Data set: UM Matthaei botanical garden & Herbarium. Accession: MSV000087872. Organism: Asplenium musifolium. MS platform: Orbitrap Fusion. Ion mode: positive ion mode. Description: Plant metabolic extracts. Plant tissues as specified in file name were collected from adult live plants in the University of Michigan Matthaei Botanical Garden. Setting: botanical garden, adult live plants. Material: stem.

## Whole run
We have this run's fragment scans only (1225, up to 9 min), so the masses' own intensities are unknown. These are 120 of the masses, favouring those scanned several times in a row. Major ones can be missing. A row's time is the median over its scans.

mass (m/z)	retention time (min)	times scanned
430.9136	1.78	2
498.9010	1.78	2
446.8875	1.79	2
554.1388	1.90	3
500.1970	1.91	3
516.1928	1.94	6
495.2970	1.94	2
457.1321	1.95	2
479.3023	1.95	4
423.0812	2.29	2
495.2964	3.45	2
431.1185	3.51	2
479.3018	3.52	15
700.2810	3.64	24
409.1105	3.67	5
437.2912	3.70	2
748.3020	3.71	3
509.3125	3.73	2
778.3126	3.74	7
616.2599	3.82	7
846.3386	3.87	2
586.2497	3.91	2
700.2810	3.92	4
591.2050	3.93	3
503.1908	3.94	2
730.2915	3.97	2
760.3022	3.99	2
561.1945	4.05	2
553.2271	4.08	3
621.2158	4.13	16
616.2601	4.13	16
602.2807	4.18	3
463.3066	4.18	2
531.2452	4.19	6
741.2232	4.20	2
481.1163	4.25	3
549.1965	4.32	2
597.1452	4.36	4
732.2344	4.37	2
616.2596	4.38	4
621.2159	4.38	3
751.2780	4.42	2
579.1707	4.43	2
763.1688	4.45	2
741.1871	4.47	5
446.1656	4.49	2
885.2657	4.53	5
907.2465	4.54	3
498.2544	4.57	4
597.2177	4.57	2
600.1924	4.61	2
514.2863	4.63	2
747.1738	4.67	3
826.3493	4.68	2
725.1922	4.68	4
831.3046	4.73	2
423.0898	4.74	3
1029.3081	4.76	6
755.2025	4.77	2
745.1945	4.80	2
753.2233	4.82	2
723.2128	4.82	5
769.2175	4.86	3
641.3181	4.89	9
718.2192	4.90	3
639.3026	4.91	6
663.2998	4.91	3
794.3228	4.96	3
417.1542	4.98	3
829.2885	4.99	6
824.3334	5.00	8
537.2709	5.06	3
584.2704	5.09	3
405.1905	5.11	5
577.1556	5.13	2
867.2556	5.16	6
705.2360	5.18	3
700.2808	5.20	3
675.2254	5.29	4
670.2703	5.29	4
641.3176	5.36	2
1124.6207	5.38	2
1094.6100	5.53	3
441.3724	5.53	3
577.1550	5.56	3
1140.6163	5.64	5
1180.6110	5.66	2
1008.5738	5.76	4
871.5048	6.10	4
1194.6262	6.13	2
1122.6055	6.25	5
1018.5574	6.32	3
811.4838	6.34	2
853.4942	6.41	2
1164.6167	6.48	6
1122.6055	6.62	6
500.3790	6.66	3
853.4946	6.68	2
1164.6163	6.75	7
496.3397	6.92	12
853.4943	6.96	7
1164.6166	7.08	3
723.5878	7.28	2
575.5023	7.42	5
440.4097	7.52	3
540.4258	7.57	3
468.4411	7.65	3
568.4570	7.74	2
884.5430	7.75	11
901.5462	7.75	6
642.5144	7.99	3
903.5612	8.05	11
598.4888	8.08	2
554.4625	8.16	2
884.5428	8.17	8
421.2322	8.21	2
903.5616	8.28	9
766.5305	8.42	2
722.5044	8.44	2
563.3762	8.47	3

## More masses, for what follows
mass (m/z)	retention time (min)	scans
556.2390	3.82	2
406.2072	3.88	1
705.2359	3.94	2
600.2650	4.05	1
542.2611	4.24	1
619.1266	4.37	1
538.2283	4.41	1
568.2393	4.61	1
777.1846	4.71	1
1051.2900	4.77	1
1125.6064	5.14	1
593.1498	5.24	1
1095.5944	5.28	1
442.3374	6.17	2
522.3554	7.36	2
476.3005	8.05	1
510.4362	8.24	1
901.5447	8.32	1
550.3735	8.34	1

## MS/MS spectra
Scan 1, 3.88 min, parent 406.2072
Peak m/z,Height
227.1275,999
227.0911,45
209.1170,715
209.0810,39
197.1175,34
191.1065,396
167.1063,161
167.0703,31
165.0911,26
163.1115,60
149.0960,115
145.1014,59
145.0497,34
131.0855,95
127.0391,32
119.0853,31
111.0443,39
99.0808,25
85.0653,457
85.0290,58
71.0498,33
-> Putatively 12:4+3O fatty acyl hexoside (C18H28O9, [M+NH4]+): O=C(O)CC1CCC(=O)C1CC=CCCOC1OC(CO)C(O)C(O)C1O Isomers are not excluded.
Peak assignments: 71.0498: C4H7O+; 85.0290: C4H5O2+; 85.0653: C5H9O+; 99.0808: C6H11O+; 111.0443: C6H7O2+; 127.0391: C6H7O3+; 131.0855: C10H11+; 145.0497: C6H9O4+; 145.1014: C11H13+; 149.0960: C10H13O+; 163.1115: C11H15O+; 165.0911: C10H13O2+; 167.1063: C10H15O2+; 191.1065: C12H15O2+; 197.1175: C11H17O3+; 209.1170: C12H17O3+; 227.1275: C12H19O4+

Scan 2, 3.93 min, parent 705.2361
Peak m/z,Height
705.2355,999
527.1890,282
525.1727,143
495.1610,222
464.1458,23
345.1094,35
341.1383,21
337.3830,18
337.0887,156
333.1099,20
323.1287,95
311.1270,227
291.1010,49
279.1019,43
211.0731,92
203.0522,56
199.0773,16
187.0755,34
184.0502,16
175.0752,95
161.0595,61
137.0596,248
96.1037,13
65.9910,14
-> Tentatively COc1cc(C2Oc3c(OC)cc(C=CCOC4OC(CO)C(O)C(O)C4O)cc3C2CO)ccc1OC1OC(CO)C(O)C(O)C1O or a related isomer (C32H42O16, [M+Na]+). Confidence 0.52. Class: 2-arylbenzofuran flavonoids.
Peak assignments: 137.0596: C8H9O2+; 161.0595: C10H9O2+; 175.0752: C11H11O2+; 187.0755: C12H11O2+; 203.0522: C6H12NaO6+; 211.0731: C12H12NaO2+; 279.1019: C18H15O3+; 291.1010: C19H15O3+; 323.1287: C20H19O4+; 333.1099: C19H18NaO4+; 337.0887: C14H18NaO8+; 341.1383: C20H21O5+; 345.1094: C20H18NaO4+; 495.1610: C25H28NaO9+; 525.1727: C26H30NaO10+; 705.2355: C32H42NaO16+ precursor
Structure candidates for C32H42O16 [M+Na]+, most likely first: COc1cc(C2Oc3c(OC)cc(C=CCOC4OC(CO)C(O)C(O)C4O)cc3C2CO)ccc1OC1OC(CO)C(O)C(O)C1O 0.18; COc1ccc(C2Oc3c(OC)cc(C=CCOC4OC(CO)C(O)C(O)C4O)cc3C2CO)cc1OC1OC(CO)C(O)C(O)C1O 0.05; COc1cc(C2Oc3c(OC)cc(C=CCOC4OC(CO)C(O)C(O)C4O)cc3C2COC2OC(CO)C(O)C(O)C2O)ccc1O (in silico) 0.03; none of these 0.74

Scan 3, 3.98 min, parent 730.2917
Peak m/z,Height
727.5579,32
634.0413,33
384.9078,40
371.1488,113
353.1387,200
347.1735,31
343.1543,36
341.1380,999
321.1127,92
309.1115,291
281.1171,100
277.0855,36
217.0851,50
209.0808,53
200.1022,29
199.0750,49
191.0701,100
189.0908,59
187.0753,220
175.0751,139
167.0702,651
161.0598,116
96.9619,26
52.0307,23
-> Tentatively COc1cc(C2Oc3c(OC)cc(C=CCOC4OC(CO)C(O)C(O)C4O)cc3C2CO)cc(OC)c1OC1OC(CO)C(O)C(O)C1O or a related isomer (C33H44O17, [M+NH4]+). Confidence 0.51.
Peak assignments: 161.0598: C10H9O2+; 167.0702: C9H11O3+; 175.0751: C11H11O2+; 187.0753: C12H11O2+; 189.0908: C12H13O2+; 191.0701: C11H11O3+; 199.0750: C13H11O2+; 209.0808: C11H13O4+; 217.0851: C13H13O3+; 281.1171: C18H17O3+; 309.1115: C19H17O4+; 321.1127: C20H17O4+; 341.1380: C20H21O5+; 353.1387: C21H21O5+; 371.1488: C21H23O6+
Structure candidates for C33H44O17 [M+NH4]+, most likely first: COc1cc(C2Oc3c(OC)cc(C=CCOC4OC(CO)C(O)C(O)C4O)cc3C2CO)cc(OC)c1OC1OC(CO)C(O)C(O)C1O 0.24; none of these 0.76

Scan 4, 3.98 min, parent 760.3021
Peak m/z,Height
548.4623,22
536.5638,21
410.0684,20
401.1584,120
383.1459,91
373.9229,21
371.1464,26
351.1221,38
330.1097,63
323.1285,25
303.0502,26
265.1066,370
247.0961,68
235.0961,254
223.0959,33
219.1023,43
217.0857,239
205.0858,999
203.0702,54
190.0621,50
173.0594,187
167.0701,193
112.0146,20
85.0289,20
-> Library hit: Eleutheroside E; C34H46O18; [M+NH4]+; COc1cc(C2OCC3C(c4cc(OC)c(OC5OC(CO)C(O)C(O)C5O)c(OC)c4)OCC23)cc(OC)c1OC1OC(CO)C(O)C(O)C1O. Regioisomers cannot be ruled out by MS2.
Peak assignments: 167.0701: C9H11O3+; 173.0594: C11H9O2+; 203.0702: C12H11O3+; 205.0858: C12H13O3+; 217.0857: C13H13O3+; 219.1023: C13H15O3+; 235.0961: C13H15O4+; 247.0961: C14H15O4+; 265.1066: C14H17O5+; 323.1285: C20H19O4+; 351.1221: C21H19O5+; 401.1584: C22H25O7+

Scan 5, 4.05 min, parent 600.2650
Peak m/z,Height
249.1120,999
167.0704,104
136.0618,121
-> [M+NH4]+ of C28H38O13; probably Lyoniresinol 9'-glucoside, COc1cc(C2c3c(cc(OC)c(O)c3OC)CC(CO)C2COC2OC(CO)C(O)C(O)C2O)cc(OC)c1O or a near isomer. Confidence 0.70. Class: Lignan glycosides.
Peak assignments: 167.0704: C9H11O3+; 249.1120: C14H17O4+
Structure candidates for C28H38O13 [M+NH4]+, most likely first: Lyoniresinol 9'-glucoside, COc1cc(C2c3c(cc(OC)c(O)c3OC)CC(CO)C2COC2OC(CO)C(O)C(O)C2O)cc(OC)c1O 0.34; 5,5'-Dimethoxylariciresinol 4-O-glucoside, COc1cc(CC2COC(c3cc(OC)c(OC4OC(CO)C(O)C(O)C4O)c(OC)c3)C2CO)cc(OC)c1O 0.04; none of these 0.62

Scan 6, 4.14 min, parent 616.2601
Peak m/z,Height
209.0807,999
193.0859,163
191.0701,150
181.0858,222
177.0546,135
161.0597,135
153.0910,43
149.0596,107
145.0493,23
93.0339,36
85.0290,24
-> Tentatively COc1cc(C=CCO)cc(OC)c1OC(CO)C(O)c1cc(OC)c(OC2OC(CO)C(O)C(O)C2O)c(OC)c1 or a related isomer (C28H38O14, [M+NH4]+). Confidence 0.52. Class: Lignan glycosides.
Peak assignments: 149.0596: C9H9O2+; 153.0910: C9H13O2+; 161.0597: C10H9O2+; 177.0546: C10H9O3+; 181.0858: C10H13O3+; 191.0701: C11H11O3+; 193.0859: C11H13O3+; 209.0807: C11H13O4+
Structure candidates for C28H38O14 [M+NH4]+, most likely first: COc1cc(C=CCO)cc(OC)c1OC(CO)C(O)c1cc(OC)c(OC2OC(CO)C(O)C(O)C2O)c(OC)c1 0.11; COc1cc(C(O)C(COC2OC(CO)C(O)C(O)C2O)Oc2c(OC)cc(C=CCO)cc2OC)cc(OC)c1O 0.09; COc1cc(C(O)C(CO)Oc2c(OC)cc(C=CCOC3OC(CO)C(O)C(O)C3O)cc2OC)cc(OC)c1O 0.04; COc1cc(C(O)C(COC2C(O)OC(CO)C(O)C2O)Oc2c(OC)cc(C=CCO)cc2OC)cc(OC)c1O 0.03; none of these 0.73

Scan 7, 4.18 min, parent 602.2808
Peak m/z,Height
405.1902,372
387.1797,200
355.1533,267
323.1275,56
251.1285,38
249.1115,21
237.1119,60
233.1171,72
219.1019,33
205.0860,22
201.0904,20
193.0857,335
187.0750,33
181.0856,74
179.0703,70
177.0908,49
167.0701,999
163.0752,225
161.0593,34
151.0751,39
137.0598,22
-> Tentatively COc1cc(CC(CO)C(COC2OC(CO)C(O)C(O)C2O)Cc2cc(OC)c(O)c(OC)c2)cc(OC)c1O or a related isomer (C28H40O13, [M+NH4]+). Confidence 0.51.
Peak assignments: 163.0752: C10H11O2+; 167.0701: C9H11O3+; 177.0908: C11H13O2+; 179.0703: C10H11O3+; 181.0856: C10H13O3+; 193.0857: C11H13O3+; 233.1171: C14H17O3+; 237.1119: C13H17O4+; 323.1275: C20H19O4+; 405.1902: C22H29O7+
Structure candidates for C28H40O13 [M+NH4]+, most likely first: COc1cc(CC(CO)C(COC2OC(CO)C(O)C(O)C2O)Cc2cc(OC)c(O)c(OC)c2)cc(OC)c1O 0.23; COCC(Cc1cc(OC)c(O)c(OC)c1)C(COC1OC(CO)C(O)C(O)C1O)Cc1cc(O)c(O)c(OC)c1 0.04; COc1cc(CC(CO)C(CO)Cc2cc(OC)c(OC3OC(CO)C(O)C(O)C3O)c(OC)c2)cc(OC)c1O 0.03; none of these 0.70

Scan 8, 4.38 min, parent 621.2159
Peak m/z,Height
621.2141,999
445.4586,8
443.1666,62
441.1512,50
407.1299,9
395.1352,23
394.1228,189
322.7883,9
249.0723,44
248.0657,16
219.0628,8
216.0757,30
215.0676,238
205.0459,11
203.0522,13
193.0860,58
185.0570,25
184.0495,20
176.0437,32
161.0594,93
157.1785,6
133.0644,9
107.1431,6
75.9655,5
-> Tentatively COc1cc(C(O)C(CO)Oc2c(OC)cc(C=CCOC3OC(CO)C(O)C(O)C3O)cc2OC)cc(OC)c1O or a related isomer (C28H38O14, [M+Na]+). Confidence 0.64.
Peak assignments: 161.0594: C10H9O2+; 176.0437: C8H9NaO3+•; 185.0570: C10H10NaO2+; 193.0860: C11H13O3+; 203.0522: C6H12NaO6+; 215.0676: C11H12NaO3+; 216.0757: C11H13NaO3+•; 249.0723: C11H14NaO5+; 394.1228: C17H23NaO9+•; 395.1352: C19H23O9+; 441.1512: C22H26NaO8+; 443.1666: C22H28NaO8+; 621.2141: C28H38NaO14+ precursor

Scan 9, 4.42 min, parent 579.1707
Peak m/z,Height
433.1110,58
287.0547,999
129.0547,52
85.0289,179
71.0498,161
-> Neutral formula C27H30O14 ([M+H]+); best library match Kaempferitrin, SMILES CC1OC(Oc2cc(O)c3c(=O)c(OC4OC(C)C(O)C(O)C4O)c(-c4ccc(O)cc4)oc3c2)C(O)C(O)C1O. Regioisomers cannot be ruled out by MS2.
Peak assignments: 71.0498: C4H7O+; 85.0289: C4H5O2+; 129.0547: C6H9O3+; 287.0547: C15H11O6+; 433.1110: C21H21O10+

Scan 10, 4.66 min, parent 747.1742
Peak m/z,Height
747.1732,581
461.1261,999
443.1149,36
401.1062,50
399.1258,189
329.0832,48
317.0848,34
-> Tentatively CC(O)(CC(=O)O)CC(=O)OCC1OC(Oc2c(-c3ccc(O)cc3)oc3cc(O)cc(O)c3c2=O)C(OC2OCC(O)(CO)C2O)C(O)C1O or a related isomer (C32H36O19, [M+Na]+). Confidence 0.52. Class: Flavonoids.
Peak assignments: 329.0832: C12H18NaO9+; 399.1258: C16H24NaO10+; 461.1261: C17H26NaO13+; 747.1732: C32H36NaO19+ precursor
Structure candidates for C32H36O19 [M+Na]+, most likely first: CC(O)(CC(=O)O)CC(=O)OCC1OC(Oc2c(-c3ccc(O)cc3)oc3cc(O)cc(O)c3c2=O)C(OC2OCC(O)(CO)C2O)C(O)C1O 0.39; none of these 0.61

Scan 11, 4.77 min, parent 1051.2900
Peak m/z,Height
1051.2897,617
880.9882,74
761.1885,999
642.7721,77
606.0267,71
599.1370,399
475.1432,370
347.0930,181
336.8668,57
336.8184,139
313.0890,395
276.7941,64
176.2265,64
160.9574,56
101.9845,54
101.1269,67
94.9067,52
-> Tentatively CC1OC(OCC2OC(Oc3c(-c4ccc(O)c(O)c4)oc4cc(O)cc(O)c4c3=O)C(OC3OC(CO)C(O)C(O)C3O)C(O)C2O)C(OC(=O)C=Cc2ccc(O)cc2)C(OC2OCC(O)C(O)C2O)C1O or a related isomer (C47H54O27, [M+H]+). This scan alone may not settle the call. Confidence 0.52.
Peak assignments: 347.0930: C21H15O5+; 475.1432: C20H27O13+; 599.1370: C29H27O14+; 761.1885: C35H37O19+; 1051.2897: C47H55O27+ precursor

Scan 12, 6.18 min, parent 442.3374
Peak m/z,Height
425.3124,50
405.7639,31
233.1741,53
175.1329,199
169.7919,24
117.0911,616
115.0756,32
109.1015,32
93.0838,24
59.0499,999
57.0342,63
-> Likely PPG (7), CC(O)COC(C)COC(C)COC(C)COC(C)COC(C)COC(C)CO (C21H44O8, [M+NH4]+). Confidence 0.86.
Peak assignments: 57.0342: C3H5O+; 59.0499: C3H7O+; 117.0911: C6H13O2+; 175.1329: C9H19O3+; 233.1741: C12H25O4+; 425.3124: C21H45O8+ (loss of NH3)
Structure candidates for C21H44O8 [M+NH4]+, most likely first: PPG (7), CC(O)COC(C)COC(C)COC(C)COC(C)COC(C)COC(C)CO 0.86; CC(O)COCC(C)OCC(C)OCC(C)OCC(C)OCC(C)OCC(C)O 0.03; none of these 0.11

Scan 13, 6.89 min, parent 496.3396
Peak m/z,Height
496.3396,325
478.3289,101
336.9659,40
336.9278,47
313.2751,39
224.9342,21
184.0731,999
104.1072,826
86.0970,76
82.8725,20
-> lysophosphatidylcholine; LPC 16:0; C24H50NO7P; [M+H]+.
Peak assignments: 86.0970: C5H12N+; 104.1072: C5H14NO+; 184.0731: C5H15NO4P+; 478.3289: C24H49NO6P+ (loss of H2O); 496.3396: C24H51NO7P+ precursor

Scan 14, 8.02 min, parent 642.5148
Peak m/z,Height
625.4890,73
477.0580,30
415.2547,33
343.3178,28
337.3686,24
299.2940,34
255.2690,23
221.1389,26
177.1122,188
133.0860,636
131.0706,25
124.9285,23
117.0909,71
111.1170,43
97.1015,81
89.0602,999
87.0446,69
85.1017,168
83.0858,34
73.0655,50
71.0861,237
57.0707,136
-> Tentatively CCCCCCCCCCCCCCCOCCOCCOCCOCCOCCOCCOCCOCCOCCO or a related isomer (C33H68O10, [M+NH4]+). Confidence 0.57. Class: Organooxygen compounds.
Peak assignments: 57.0707: C4H9+; 71.0861: C5H11+; 73.0655: C4H9O+; 85.1017: C6H13+; 87.0446: C4H7O2+; 89.0602: C4H9O2+; 97.1015: C7H13+; 111.1170: C8H15+; 117.0909: C6H13O2+; 133.0860: C6H13O3+; 177.1122: C8H17O4+; 625.4890: C33H69O10+ (loss of NH3)

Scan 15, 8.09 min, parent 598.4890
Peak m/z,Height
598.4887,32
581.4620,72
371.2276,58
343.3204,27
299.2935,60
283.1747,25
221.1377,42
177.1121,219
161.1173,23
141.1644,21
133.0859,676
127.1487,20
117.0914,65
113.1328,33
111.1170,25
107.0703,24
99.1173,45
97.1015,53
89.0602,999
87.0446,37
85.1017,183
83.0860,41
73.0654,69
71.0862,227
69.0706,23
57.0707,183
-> Tentatively CCCCCCCCCCCCCCCOCCOCCOCCOCCOCCOCCOCCOCCO or a related isomer (C31H64O9, [M+NH4]+). Confidence 0.64.
Peak assignments: 57.0707: C4H9+; 71.0862: C5H11+; 73.0654: C4H9O+; 83.0860: C6H11+; 85.1017: C6H13+; 97.1015: C7H13+; 99.1173: C7H15+; 117.0914: C6H13O2+; 299.2935: C19H39O2+; 371.2276: C16H35O9+; 581.4620: C31H65O9+ (loss of NH3); 598.4887: C31H68NO9+ precursor

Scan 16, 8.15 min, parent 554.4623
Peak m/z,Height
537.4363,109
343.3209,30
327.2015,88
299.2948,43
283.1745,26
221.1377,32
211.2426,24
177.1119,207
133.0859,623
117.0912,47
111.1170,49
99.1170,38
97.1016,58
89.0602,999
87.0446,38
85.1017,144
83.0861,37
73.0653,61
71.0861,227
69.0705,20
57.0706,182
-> Tentatively CCCCCCCCCCCCCCCOCCOCCOCCOCCOCCOCCOCCO or a related isomer (C29H60O8, [M+NH4]+). Confidence 0.65.
Peak assignments: 57.0706: C4H9+; 71.0861: C5H11+; 73.0653: C4H9O+; 85.1017: C6H13+; 97.1016: C7H13+; 111.1170: C8H15+; 117.0912: C6H13O2+; 299.2948: C19H39O2+; 327.2015: C14H31O8+; 537.4363: C29H61O8+ (loss of NH3)

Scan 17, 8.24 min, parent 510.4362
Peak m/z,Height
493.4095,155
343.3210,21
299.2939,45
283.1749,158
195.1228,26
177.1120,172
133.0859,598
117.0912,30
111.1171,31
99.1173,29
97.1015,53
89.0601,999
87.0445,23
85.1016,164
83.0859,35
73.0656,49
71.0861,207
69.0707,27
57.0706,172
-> Tentatively CCCCCCCCCCCCCCCOCCOCCOCCOCCOCCOCCO or a related isomer (C27H56O7, [M+NH4]+). Confidence 0.64.
Peak assignments: 57.0706: C4H9+; 71.0861: C5H11+; 73.0656: C4H9O+; 85.1016: C6H13+; 97.1015: C7H13+; 283.1749: C12H27O7+; 493.4095: C27H57O7+ (loss of NH3)

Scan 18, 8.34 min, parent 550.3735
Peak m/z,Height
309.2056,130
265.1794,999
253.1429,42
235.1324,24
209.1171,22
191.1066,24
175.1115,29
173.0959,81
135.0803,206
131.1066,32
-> [M+NH4]+ of C31H48O7; best candidate, uncertain: CCCCOCCOCC(O)COc1ccc(C(C)(C)c2ccc(OCC(O)COCCCC)cc2)cc1. Confidence 0.65. Class: Benzene and substituted derivatives.
Peak assignments: 135.0803: C9H11O+; 173.0959: C12H13O+; 253.1429: C14H21O4+; 265.1794: C16H25O3+; 309.2056: C18H29O4+
Structure candidates for C31H48O7 [M+NH4]+, most likely first: CCCCOCCOCC(O)COc1ccc(C(C)(C)c2ccc(OCC(O)COCCCC)cc2)cc1 0.65; CC(C)COCCOCC(O)COc1ccc(C(C)(C)c2ccc(OCC(O)COCC(C)C)cc2)cc1 (in silico) 0.03; none of these 0.32

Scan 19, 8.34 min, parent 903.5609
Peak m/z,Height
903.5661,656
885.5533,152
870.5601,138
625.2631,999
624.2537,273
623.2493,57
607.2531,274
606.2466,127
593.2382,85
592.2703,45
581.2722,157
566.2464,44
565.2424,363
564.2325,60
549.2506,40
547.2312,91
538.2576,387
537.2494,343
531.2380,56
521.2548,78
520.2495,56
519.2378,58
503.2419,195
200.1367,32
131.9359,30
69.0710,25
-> Tentatively C=Cc1c(C)c2cc3nc(c4c5nc(cc6[nH]c(cc1[nH]2)c(C)c6CC)C(C)=C5C(=O)OC4(O)C(=O)OC)C(CCC(=O)OCC=C(C)CCCC(C)CCCC(C)CCCC(C)C)C3C or a related isomer (C55H74N4O7, [M+H]+). Confidence 0.61.
Peak assignments: 520.2495: C34H34NO4+; 537.2494: C32H33N4O4+; 549.2506: C33H33N4O4+; 565.2424: C33H33N4O5+; 592.2703: C37H38NO6+; 593.2382: C34H33N4O6+; 606.2466: C37H36NO7+; 607.2531: C35H35N4O6+; 623.2493: C35H35N4O7+; 625.2631: C35H37N4O7+; 885.5533: C55H73N4O6+ (loss of H2O); 903.5661: C55H75N4O7+ precursor

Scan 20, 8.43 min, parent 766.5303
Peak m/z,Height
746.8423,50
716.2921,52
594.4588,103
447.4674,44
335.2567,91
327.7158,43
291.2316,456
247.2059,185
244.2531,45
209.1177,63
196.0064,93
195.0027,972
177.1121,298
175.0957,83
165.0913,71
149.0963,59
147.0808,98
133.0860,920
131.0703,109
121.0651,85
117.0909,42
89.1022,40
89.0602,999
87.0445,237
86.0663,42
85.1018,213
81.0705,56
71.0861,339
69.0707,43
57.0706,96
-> Tentatively CCCCCCCCCc1ccc(OCCOCCOCCOCCOCCOCCOCCOCCOCCOCCOCCOCCO)cc1 or a related isomer (C39H72O13, [M+NH4]+). Confidence 0.52.
Peak assignments: 57.0706: C4H9+; 69.0707: C5H9+; 71.0861: C5H11+; 81.0705: C6H9+; 85.1018: C6H13+; 87.0445: C4H7O2+; 89.0602: C4H9O2+; 117.0909: C6H13O2+; 121.0651: C8H9O+; 131.0703: C6H11O3+; 133.0860: C6H13O3+; 147.0808: C10H11O+; 149.0963: C10H13O+; 165.0913: C10H13O2+; 175.0957: C8H15O4+; 177.1121: C8H17O4+; 209.1177: C12H17O3+; 247.2059: C17H27O+; 291.2316: C19H31O2+; 335.2567: C21H35O3+; 594.4588: C31H64NO9+
Structure candidates for C39H72O13 [M+NH4]+, most likely first: CCCCCCCCCc1ccc(OCCOCCOCCOCCOCCOCCOCCOCCOCCOCCOCCOCCO)cc1 0.34; CCCCCCC(C)(C)c1ccc(OCCOCCOCCOCCOCCOCCOCCOCCOCCOCCOCCOCCO)cc1 0.10; CCC(C)CCC(CC)c1ccc(OCCOCCOCCOCCOCCOCCOCCOCCOCCOCCOCCOCCO)cc1 0.06; CCCCC(CCCC)c1ccc(OCCOCCOCCOCCOCCOCCOCCOCCOCCOCCOCCOCCO)cc1 0.03; none of these 0.47

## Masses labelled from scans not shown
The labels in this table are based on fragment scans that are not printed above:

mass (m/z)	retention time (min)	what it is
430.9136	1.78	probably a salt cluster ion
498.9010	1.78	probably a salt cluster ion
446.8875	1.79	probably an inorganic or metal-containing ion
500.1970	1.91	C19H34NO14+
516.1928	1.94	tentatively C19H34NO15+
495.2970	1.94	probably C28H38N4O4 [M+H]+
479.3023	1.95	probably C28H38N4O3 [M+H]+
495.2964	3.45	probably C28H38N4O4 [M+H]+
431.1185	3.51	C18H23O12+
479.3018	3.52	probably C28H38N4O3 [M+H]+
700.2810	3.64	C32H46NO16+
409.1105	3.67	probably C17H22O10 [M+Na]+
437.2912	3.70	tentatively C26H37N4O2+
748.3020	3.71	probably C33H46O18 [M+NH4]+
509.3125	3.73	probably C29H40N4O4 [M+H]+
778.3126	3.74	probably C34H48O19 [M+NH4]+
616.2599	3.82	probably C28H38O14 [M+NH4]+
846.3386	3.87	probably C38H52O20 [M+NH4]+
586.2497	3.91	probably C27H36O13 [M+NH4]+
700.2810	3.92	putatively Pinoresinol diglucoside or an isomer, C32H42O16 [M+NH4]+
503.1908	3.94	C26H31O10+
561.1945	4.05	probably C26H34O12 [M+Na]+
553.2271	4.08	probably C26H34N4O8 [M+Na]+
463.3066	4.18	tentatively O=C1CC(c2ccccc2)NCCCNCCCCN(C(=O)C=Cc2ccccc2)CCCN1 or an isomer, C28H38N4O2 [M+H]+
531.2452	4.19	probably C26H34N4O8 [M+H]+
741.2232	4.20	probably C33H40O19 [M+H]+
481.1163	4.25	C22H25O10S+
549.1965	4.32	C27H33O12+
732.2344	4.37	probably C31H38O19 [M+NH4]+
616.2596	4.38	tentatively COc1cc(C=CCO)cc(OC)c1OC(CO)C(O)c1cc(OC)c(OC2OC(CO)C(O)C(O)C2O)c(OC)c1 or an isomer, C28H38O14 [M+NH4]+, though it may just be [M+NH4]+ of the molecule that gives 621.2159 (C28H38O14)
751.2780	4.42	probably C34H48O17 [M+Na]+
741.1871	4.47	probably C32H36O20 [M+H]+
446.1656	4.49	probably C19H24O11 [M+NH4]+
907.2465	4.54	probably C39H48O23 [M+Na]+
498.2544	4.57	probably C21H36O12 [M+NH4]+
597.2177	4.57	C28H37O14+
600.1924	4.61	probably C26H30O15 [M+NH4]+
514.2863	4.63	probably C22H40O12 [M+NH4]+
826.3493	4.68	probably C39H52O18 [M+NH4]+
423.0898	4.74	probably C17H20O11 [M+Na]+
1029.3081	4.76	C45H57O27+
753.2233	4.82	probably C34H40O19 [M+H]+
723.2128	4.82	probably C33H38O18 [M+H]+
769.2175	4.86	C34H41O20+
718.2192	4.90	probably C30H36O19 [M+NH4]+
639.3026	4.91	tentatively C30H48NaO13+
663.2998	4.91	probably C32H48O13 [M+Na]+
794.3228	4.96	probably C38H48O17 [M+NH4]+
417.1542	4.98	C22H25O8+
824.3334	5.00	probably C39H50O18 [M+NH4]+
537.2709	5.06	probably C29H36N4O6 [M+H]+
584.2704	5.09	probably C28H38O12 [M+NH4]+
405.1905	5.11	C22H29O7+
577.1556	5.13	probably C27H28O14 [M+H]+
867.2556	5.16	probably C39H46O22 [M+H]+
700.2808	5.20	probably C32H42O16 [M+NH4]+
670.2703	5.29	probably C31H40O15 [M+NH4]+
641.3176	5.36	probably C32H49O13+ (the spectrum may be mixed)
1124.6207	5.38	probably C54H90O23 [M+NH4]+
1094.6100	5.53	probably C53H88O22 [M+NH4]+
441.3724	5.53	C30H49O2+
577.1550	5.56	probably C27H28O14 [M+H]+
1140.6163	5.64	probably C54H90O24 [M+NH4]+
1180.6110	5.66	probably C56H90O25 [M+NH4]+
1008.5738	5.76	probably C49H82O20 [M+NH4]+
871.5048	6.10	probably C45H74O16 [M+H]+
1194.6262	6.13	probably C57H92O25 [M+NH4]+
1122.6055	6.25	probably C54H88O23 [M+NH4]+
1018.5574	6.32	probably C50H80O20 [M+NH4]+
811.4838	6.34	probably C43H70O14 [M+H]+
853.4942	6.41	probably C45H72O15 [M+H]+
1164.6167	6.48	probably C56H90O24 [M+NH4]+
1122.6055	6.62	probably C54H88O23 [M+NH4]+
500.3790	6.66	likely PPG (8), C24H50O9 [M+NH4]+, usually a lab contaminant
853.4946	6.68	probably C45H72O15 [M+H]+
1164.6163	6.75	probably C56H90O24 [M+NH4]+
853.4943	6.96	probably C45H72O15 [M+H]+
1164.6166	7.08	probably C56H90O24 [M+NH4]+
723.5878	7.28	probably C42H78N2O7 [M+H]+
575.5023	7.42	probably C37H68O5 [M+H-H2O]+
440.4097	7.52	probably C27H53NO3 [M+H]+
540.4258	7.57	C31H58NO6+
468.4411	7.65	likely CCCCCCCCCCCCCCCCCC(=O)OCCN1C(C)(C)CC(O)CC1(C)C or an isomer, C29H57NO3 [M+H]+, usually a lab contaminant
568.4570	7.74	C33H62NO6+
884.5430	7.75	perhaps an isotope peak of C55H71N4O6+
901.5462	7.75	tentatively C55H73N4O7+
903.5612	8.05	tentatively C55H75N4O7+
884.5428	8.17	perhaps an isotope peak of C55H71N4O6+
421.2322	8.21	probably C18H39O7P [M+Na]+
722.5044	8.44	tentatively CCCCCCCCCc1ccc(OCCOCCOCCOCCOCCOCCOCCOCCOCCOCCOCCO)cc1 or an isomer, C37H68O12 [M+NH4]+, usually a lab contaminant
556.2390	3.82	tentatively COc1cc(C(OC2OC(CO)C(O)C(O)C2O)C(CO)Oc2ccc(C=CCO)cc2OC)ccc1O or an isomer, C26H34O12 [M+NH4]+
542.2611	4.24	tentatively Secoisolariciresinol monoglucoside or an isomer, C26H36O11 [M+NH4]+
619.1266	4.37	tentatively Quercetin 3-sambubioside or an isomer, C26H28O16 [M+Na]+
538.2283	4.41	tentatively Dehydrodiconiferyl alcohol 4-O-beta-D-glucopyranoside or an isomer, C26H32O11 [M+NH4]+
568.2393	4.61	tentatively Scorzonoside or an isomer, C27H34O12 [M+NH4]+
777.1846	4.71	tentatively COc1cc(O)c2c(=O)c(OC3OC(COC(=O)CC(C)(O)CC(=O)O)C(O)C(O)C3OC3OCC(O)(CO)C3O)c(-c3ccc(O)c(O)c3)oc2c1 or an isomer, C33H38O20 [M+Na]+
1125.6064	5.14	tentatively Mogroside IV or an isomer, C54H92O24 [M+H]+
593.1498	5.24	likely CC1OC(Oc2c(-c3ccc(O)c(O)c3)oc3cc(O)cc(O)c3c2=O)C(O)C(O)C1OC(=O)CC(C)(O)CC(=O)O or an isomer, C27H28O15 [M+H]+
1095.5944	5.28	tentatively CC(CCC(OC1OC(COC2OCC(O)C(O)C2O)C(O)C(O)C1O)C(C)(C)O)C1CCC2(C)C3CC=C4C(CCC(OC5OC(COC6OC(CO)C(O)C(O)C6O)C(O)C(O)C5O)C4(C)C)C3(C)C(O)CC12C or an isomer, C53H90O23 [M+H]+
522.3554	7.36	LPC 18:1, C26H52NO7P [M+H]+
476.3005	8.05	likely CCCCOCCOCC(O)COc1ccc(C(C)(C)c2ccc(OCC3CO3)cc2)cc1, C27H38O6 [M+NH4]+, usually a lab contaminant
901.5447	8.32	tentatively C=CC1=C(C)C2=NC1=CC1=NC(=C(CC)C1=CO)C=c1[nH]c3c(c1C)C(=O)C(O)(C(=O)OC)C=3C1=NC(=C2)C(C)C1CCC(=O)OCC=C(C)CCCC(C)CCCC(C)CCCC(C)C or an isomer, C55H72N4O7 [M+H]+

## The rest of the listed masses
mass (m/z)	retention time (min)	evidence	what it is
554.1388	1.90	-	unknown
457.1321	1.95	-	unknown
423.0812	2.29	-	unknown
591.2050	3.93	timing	probably [M+Na]+ of the molecule that gives 586.2497 (C27H36O13)
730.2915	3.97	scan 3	tentatively COc1cc(C2Oc3c(OC)cc(C=CCOC4OC(CO)C(O)C(O)C4O)cc3C2CO)cc(OC)c1OC1OC(CO)C(O)C(O)C1O or an isomer, C33H44O17 [M+NH4]+
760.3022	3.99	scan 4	putatively Eleutheroside E or an isomer, C34H46O18 [M+NH4]+
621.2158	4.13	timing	probably [M+Na]+ of the molecule that gives 616.2601 (C28H38O14)
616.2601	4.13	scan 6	tentatively COc1cc(C=CCO)cc(OC)c1OC(CO)C(O)c1cc(OC)c(OC2OC(CO)C(O)C(O)C2O)c(OC)c1 or an isomer, C28H38O14 [M+NH4]+
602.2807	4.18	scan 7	tentatively COc1cc(CC(CO)C(COC2OC(CO)C(O)C(O)C2O)Cc2cc(OC)c(O)c(OC)c2)cc(OC)c1O or an isomer, C28H40O13 [M+NH4]+
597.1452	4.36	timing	probably [M+H]+ of the molecule that gives 619.1266 (tentatively Quercetin 3-sambubioside or an isomer)
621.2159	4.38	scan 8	tentatively COc1cc(C(O)C(CO)Oc2c(OC)cc(C=CCOC3OC(CO)C(O)C(O)C3O)cc2OC)cc(OC)c1O or an isomer, C28H38O14 [M+Na]+
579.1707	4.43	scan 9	putatively Kaempferitrin or an isomer, C27H30O14 [M+H]+
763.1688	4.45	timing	probably [M+Na]+ of the molecule that gives 741.1871 (C32H36O20)
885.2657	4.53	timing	probably [M+H]+ of the molecule that gives 907.2465 (C39H48O23)
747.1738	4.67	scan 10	tentatively CC(O)(CC(=O)O)CC(=O)OCC1OC(Oc2c(-c3ccc(O)cc3)oc3cc(O)cc(O)c3c2=O)C(OC2OCC(O)(CO)C2O)C(O)C1O or an isomer, C32H36O19 [M+Na]+
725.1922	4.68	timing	probably [M+H]+ of the molecule that gives 747.1738 (C32H36O19)
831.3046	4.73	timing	probably [M+Na]+ of the molecule that gives 826.3493 (C39H52O18)
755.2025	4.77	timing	probably [M+H]+ of the molecule that gives 777.1846 (C33H38O20)
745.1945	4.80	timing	probably [M+Na]+ of the molecule that gives 723.2128 (C33H38O18)
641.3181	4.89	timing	probably [M+H]+ of the molecule that gives 663.2998 (C32H48O13)
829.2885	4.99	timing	probably [M+Na]+ of the molecule that gives 824.3334 (C39H50O18)
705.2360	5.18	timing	probably [M+Na]+ of the molecule that gives 700.2808 (C32H42O16)
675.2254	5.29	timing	probably [M+Na]+ of the molecule that gives 670.2703 (C31H40O15)
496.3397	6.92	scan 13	LPC 16:0, C24H50NO7P [M+H]+
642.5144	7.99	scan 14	tentatively CCCCCCCCCCCCCCCOCCOCCOCCOCCOCCOCCOCCOCCOCCO or an isomer, C33H68O10 [M+NH4]+, usually a lab contaminant
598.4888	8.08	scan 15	tentatively CCCCCCCCCCCCCCCOCCOCCOCCOCCOCCOCCOCCOCCO or an isomer, C31H64O9 [M+NH4]+, usually a lab contaminant
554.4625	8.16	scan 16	tentatively CCCCCCCCCCCCCCCOCCOCCOCCOCCOCCOCCOCCO or an isomer, C29H60O8 [M+NH4]+, usually a lab contaminant
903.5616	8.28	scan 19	tentatively C=Cc1c(C)c2cc3nc(c4c5nc(cc6[nH]c(cc1[nH]2)c(C)c6CC)C(C)=C5C(=O)OC4(O)C(=O)OC)C(CCC(=O)OCC=C(C)CCCC(C)CCCC(C)CCCC(C)C)C3C or an isomer, C55H74N4O7 [M+H]+
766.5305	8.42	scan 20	tentatively CCCCCCCCCc1ccc(OCCOCCOCCOCCOCCOCCOCCOCCOCCOCCOCCOCCO)cc1 or an isomer, C39H72O13 [M+NH4]+, usually a lab contaminant
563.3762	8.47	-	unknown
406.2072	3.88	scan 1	putatively 12:4+3O fatty acyl hexoside or an isomer, C18H28O9 [M+NH4]+
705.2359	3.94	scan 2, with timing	tentatively COc1cc(C2Oc3c(OC)cc(C=CCOC4OC(CO)C(O)C(O)C4O)cc3C2CO)ccc1OC1OC(CO)C(O)C(O)C1O or an isomer, C32H42O16 [M+Na]+, though it may just be [M+Na]+ of the molecule that gives 700.2810 (putatively Pinoresinol diglucoside or an isomer)
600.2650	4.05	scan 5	likely Lyoniresinol 9'-glucoside or an isomer, C28H38O13 [M+NH4]+
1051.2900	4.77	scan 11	tentatively CC1OC(OCC2OC(Oc3c(-c4ccc(O)c(O)c4)oc4cc(O)cc(O)c4c3=O)C(OC3OC(CO)C(O)C(O)C3O)C(O)C2O)C(OC(=O)C=Cc2ccc(O)cc2)C(OC2OCC(O)C(O)C2O)C1O or an isomer, C47H54O27 [M+H]+
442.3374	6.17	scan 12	likely PPG (7), C21H44O8 [M+NH4]+, usually a lab contaminant
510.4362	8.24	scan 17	tentatively CCCCCCCCCCCCCCCOCCOCCOCCOCCOCCOCCO or an isomer, C27H56O7 [M+NH4]+, usually a lab contaminant
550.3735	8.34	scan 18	tentatively CCCCOCCOCC(O)COc1ccc(C(C)(C)c2ccc(OCC(O)COCCCC)cc2)cc1, C31H48O7 [M+NH4]+, usually a lab contaminant

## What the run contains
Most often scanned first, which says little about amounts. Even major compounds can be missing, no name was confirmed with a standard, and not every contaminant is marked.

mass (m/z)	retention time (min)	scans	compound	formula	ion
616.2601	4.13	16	tentatively COc1cc(C=CCO)cc(OC)c1OC(CO)C(O)c1cc(OC)c(OC2OC(CO)C(O)C(O)C2O)c(OC)c1 or an isomer	C28H38O14	[M+NH4]+
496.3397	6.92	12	LPC 16:0	C24H50NO7P	[M+H]+
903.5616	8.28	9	tentatively C=Cc1c(C)c2cc3nc(c4c5nc(cc6[nH]c(cc1[nH]2)c(C)c6CC)C(C)=C5C(=O)OC4(O)C(=O)OC)C(CCC(=O)OCC=C(C)CCCC(C)CCCC(C)CCCC(C)C)C3C or an isomer	C55H74N4O7	[M+H]+
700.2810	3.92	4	putatively Pinoresinol diglucoside or an isomer	C32H42O16	[M+NH4]+
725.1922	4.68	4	tentatively CC(O)(CC(=O)O)CC(=O)OCC1OC(Oc2c(-c3ccc(O)cc3)oc3cc(O)cc(O)c3c2=O)C(OC2OCC(O)(CO)C2O)C(O)C1O or an isomer	C32H36O19	probably [M+H]+
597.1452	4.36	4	tentatively Quercetin 3-sambubioside or an isomer	C26H28O16	probably [M+H]+
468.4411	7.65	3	likely CCCCCCCCCCCCCCCCCC(=O)OCCN1C(C)(C)CC(O)CC1(C)C or an isomer, usually a lab contaminant	C29H57NO3	[M+H]+
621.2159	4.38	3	tentatively COc1cc(C(O)C(CO)Oc2c(OC)cc(C=CCOC3OC(CO)C(O)C(O)C3O)cc2OC)cc(OC)c1O or an isomer	C28H38O14	[M+Na]+
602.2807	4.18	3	tentatively COc1cc(CC(CO)C(COC2OC(CO)C(O)C(O)C2O)Cc2cc(OC)c(O)c(OC)c2)cc(OC)c1O or an isomer	C28H40O13	[M+NH4]+
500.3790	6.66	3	likely PPG (8), usually a lab contaminant	C24H50O9	[M+NH4]+
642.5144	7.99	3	tentatively CCCCCCCCCCCCCCCOCCOCCOCCOCCOCCOCCOCCOCCOCCO or an isomer, usually a lab contaminant	C33H68O10	[M+NH4]+
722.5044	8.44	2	tentatively CCCCCCCCCc1ccc(OCCOCCOCCOCCOCCOCCOCCOCCOCCOCCOCCO)cc1 or an isomer, usually a lab contaminant	C37H68O12	[M+NH4]+
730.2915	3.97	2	tentatively COc1cc(C2Oc3c(OC)cc(C=CCOC4OC(CO)C(O)C(O)C4O)cc3C2CO)cc(OC)c1OC1OC(CO)C(O)C(O)C1O or an isomer	C33H44O17	[M+NH4]+
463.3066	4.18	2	tentatively O=C1CC(c2ccccc2)NCCCNCCCCN(C(=O)C=Cc2ccccc2)CCCN1 or an isomer	C28H38N4O2	[M+H]+
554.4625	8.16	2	tentatively CCCCCCCCCCCCCCCOCCOCCOCCOCCOCCOCCOCCO or an isomer, usually a lab contaminant	C29H60O8	[M+NH4]+
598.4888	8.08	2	tentatively CCCCCCCCCCCCCCCOCCOCCOCCOCCOCCOCCOCCOCCO or an isomer, usually a lab contaminant	C31H64O9	[M+NH4]+
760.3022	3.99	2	putatively Eleutheroside E or an isomer	C34H46O18	[M+NH4]+
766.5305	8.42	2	tentatively CCCCCCCCCc1ccc(OCCOCCOCCOCCOCCOCCOCCOCCOCCOCCOCCOCCO)cc1 or an isomer, usually a lab contaminant	C39H72O13	[M+NH4]+
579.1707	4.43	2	putatively Kaempferitrin or an isomer	C27H30O14	[M+H]+
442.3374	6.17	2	likely PPG (7), usually a lab contaminant	C21H44O8	[M+NH4]+
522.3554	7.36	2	LPC 18:1	C26H52NO7P	[M+H]+
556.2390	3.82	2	tentatively COc1cc(C(OC2OC(CO)C(O)C(O)C2O)C(CO)Oc2ccc(C=CCO)cc2OC)ccc1O or an isomer	C26H34O12	[M+NH4]+
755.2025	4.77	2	tentatively COc1cc(O)c2c(=O)c(OC3OC(COC(=O)CC(C)(O)CC(=O)O)C(O)C(O)C3OC3OCC(O)(CO)C3O)c(-c3ccc(O)c(O)c3)oc2c1 or an isomer	C33H38O20	probably [M+H]+
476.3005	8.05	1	likely CCCCOCCOCC(O)COc1ccc(C(C)(C)c2ccc(OCC3CO3)cc2)cc1, usually a lab contaminant	C27H38O6	[M+NH4]+
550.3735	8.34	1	tentatively CCCCOCCOCC(O)COc1ccc(C(C)(C)c2ccc(OCC(O)COCCCC)cc2)cc1, usually a lab contaminant	C31H48O7	[M+NH4]+
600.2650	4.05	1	likely Lyoniresinol 9'-glucoside or an isomer	C28H38O13	[M+NH4]+
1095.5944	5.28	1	tentatively CC(CCC(OC1OC(COC2OCC(O)C(O)C2O)C(O)C(O)C1O)C(C)(C)O)C1CCC2(C)C3CC=C4C(CCC(OC5OC(COC6OC(CO)C(O)C(O)C6O)C(O)C(O)C5O)C4(C)C)C3(C)C(O)CC12C or an isomer	C53H90O23	[M+H]+
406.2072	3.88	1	putatively 12:4+3O fatty acyl hexoside or an isomer	C18H28O9	[M+NH4]+
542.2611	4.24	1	tentatively Secoisolariciresinol monoglucoside or an isomer	C26H36O11	[M+NH4]+
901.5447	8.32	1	tentatively C=CC1=C(C)C2=NC1=CC1=NC(=C(CC)C1=CO)C=c1[nH]c3c(c1C)C(=O)C(O)(C(=O)OC)C=3C1=NC(=C2)C(C)C1CCC(=O)OCC=C(C)CCCC(C)CCCC(C)CCCC(C)C or an isomer	C55H72N4O7	[M+H]+
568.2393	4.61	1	tentatively Scorzonoside or an isomer	C27H34O12	[M+NH4]+
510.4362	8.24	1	tentatively CCCCCCCCCCCCCCCOCCOCCOCCOCCOCCOCCO or an isomer, usually a lab contaminant	C27H56O7	[M+NH4]+
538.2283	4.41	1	tentatively Dehydrodiconiferyl alcohol 4-O-beta-D-glucopyranoside or an isomer	C26H32O11	[M+NH4]+
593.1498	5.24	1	likely CC1OC(Oc2c(-c3ccc(O)c(O)c3)oc3cc(O)cc(O)c3c2=O)C(O)C(O)C1OC(=O)CC(C)(O)CC(=O)O or an isomer	C27H28O15	[M+H]+
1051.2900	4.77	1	tentatively CC1OC(OCC2OC(Oc3c(-c4ccc(O)c(O)c4)oc4cc(O)cc(O)c4c3=O)C(OC3OC(CO)C(O)C(O)C3O)C(O)C2O)C(OC(=O)C=Cc2ccc(O)cc2)C(OC2OCC(O)C(O)C2O)C1O or an isomer	C47H54O27	[M+H]+
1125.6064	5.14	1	tentatively Mogroside IV or an isomer	C54H92O24	[M+H]+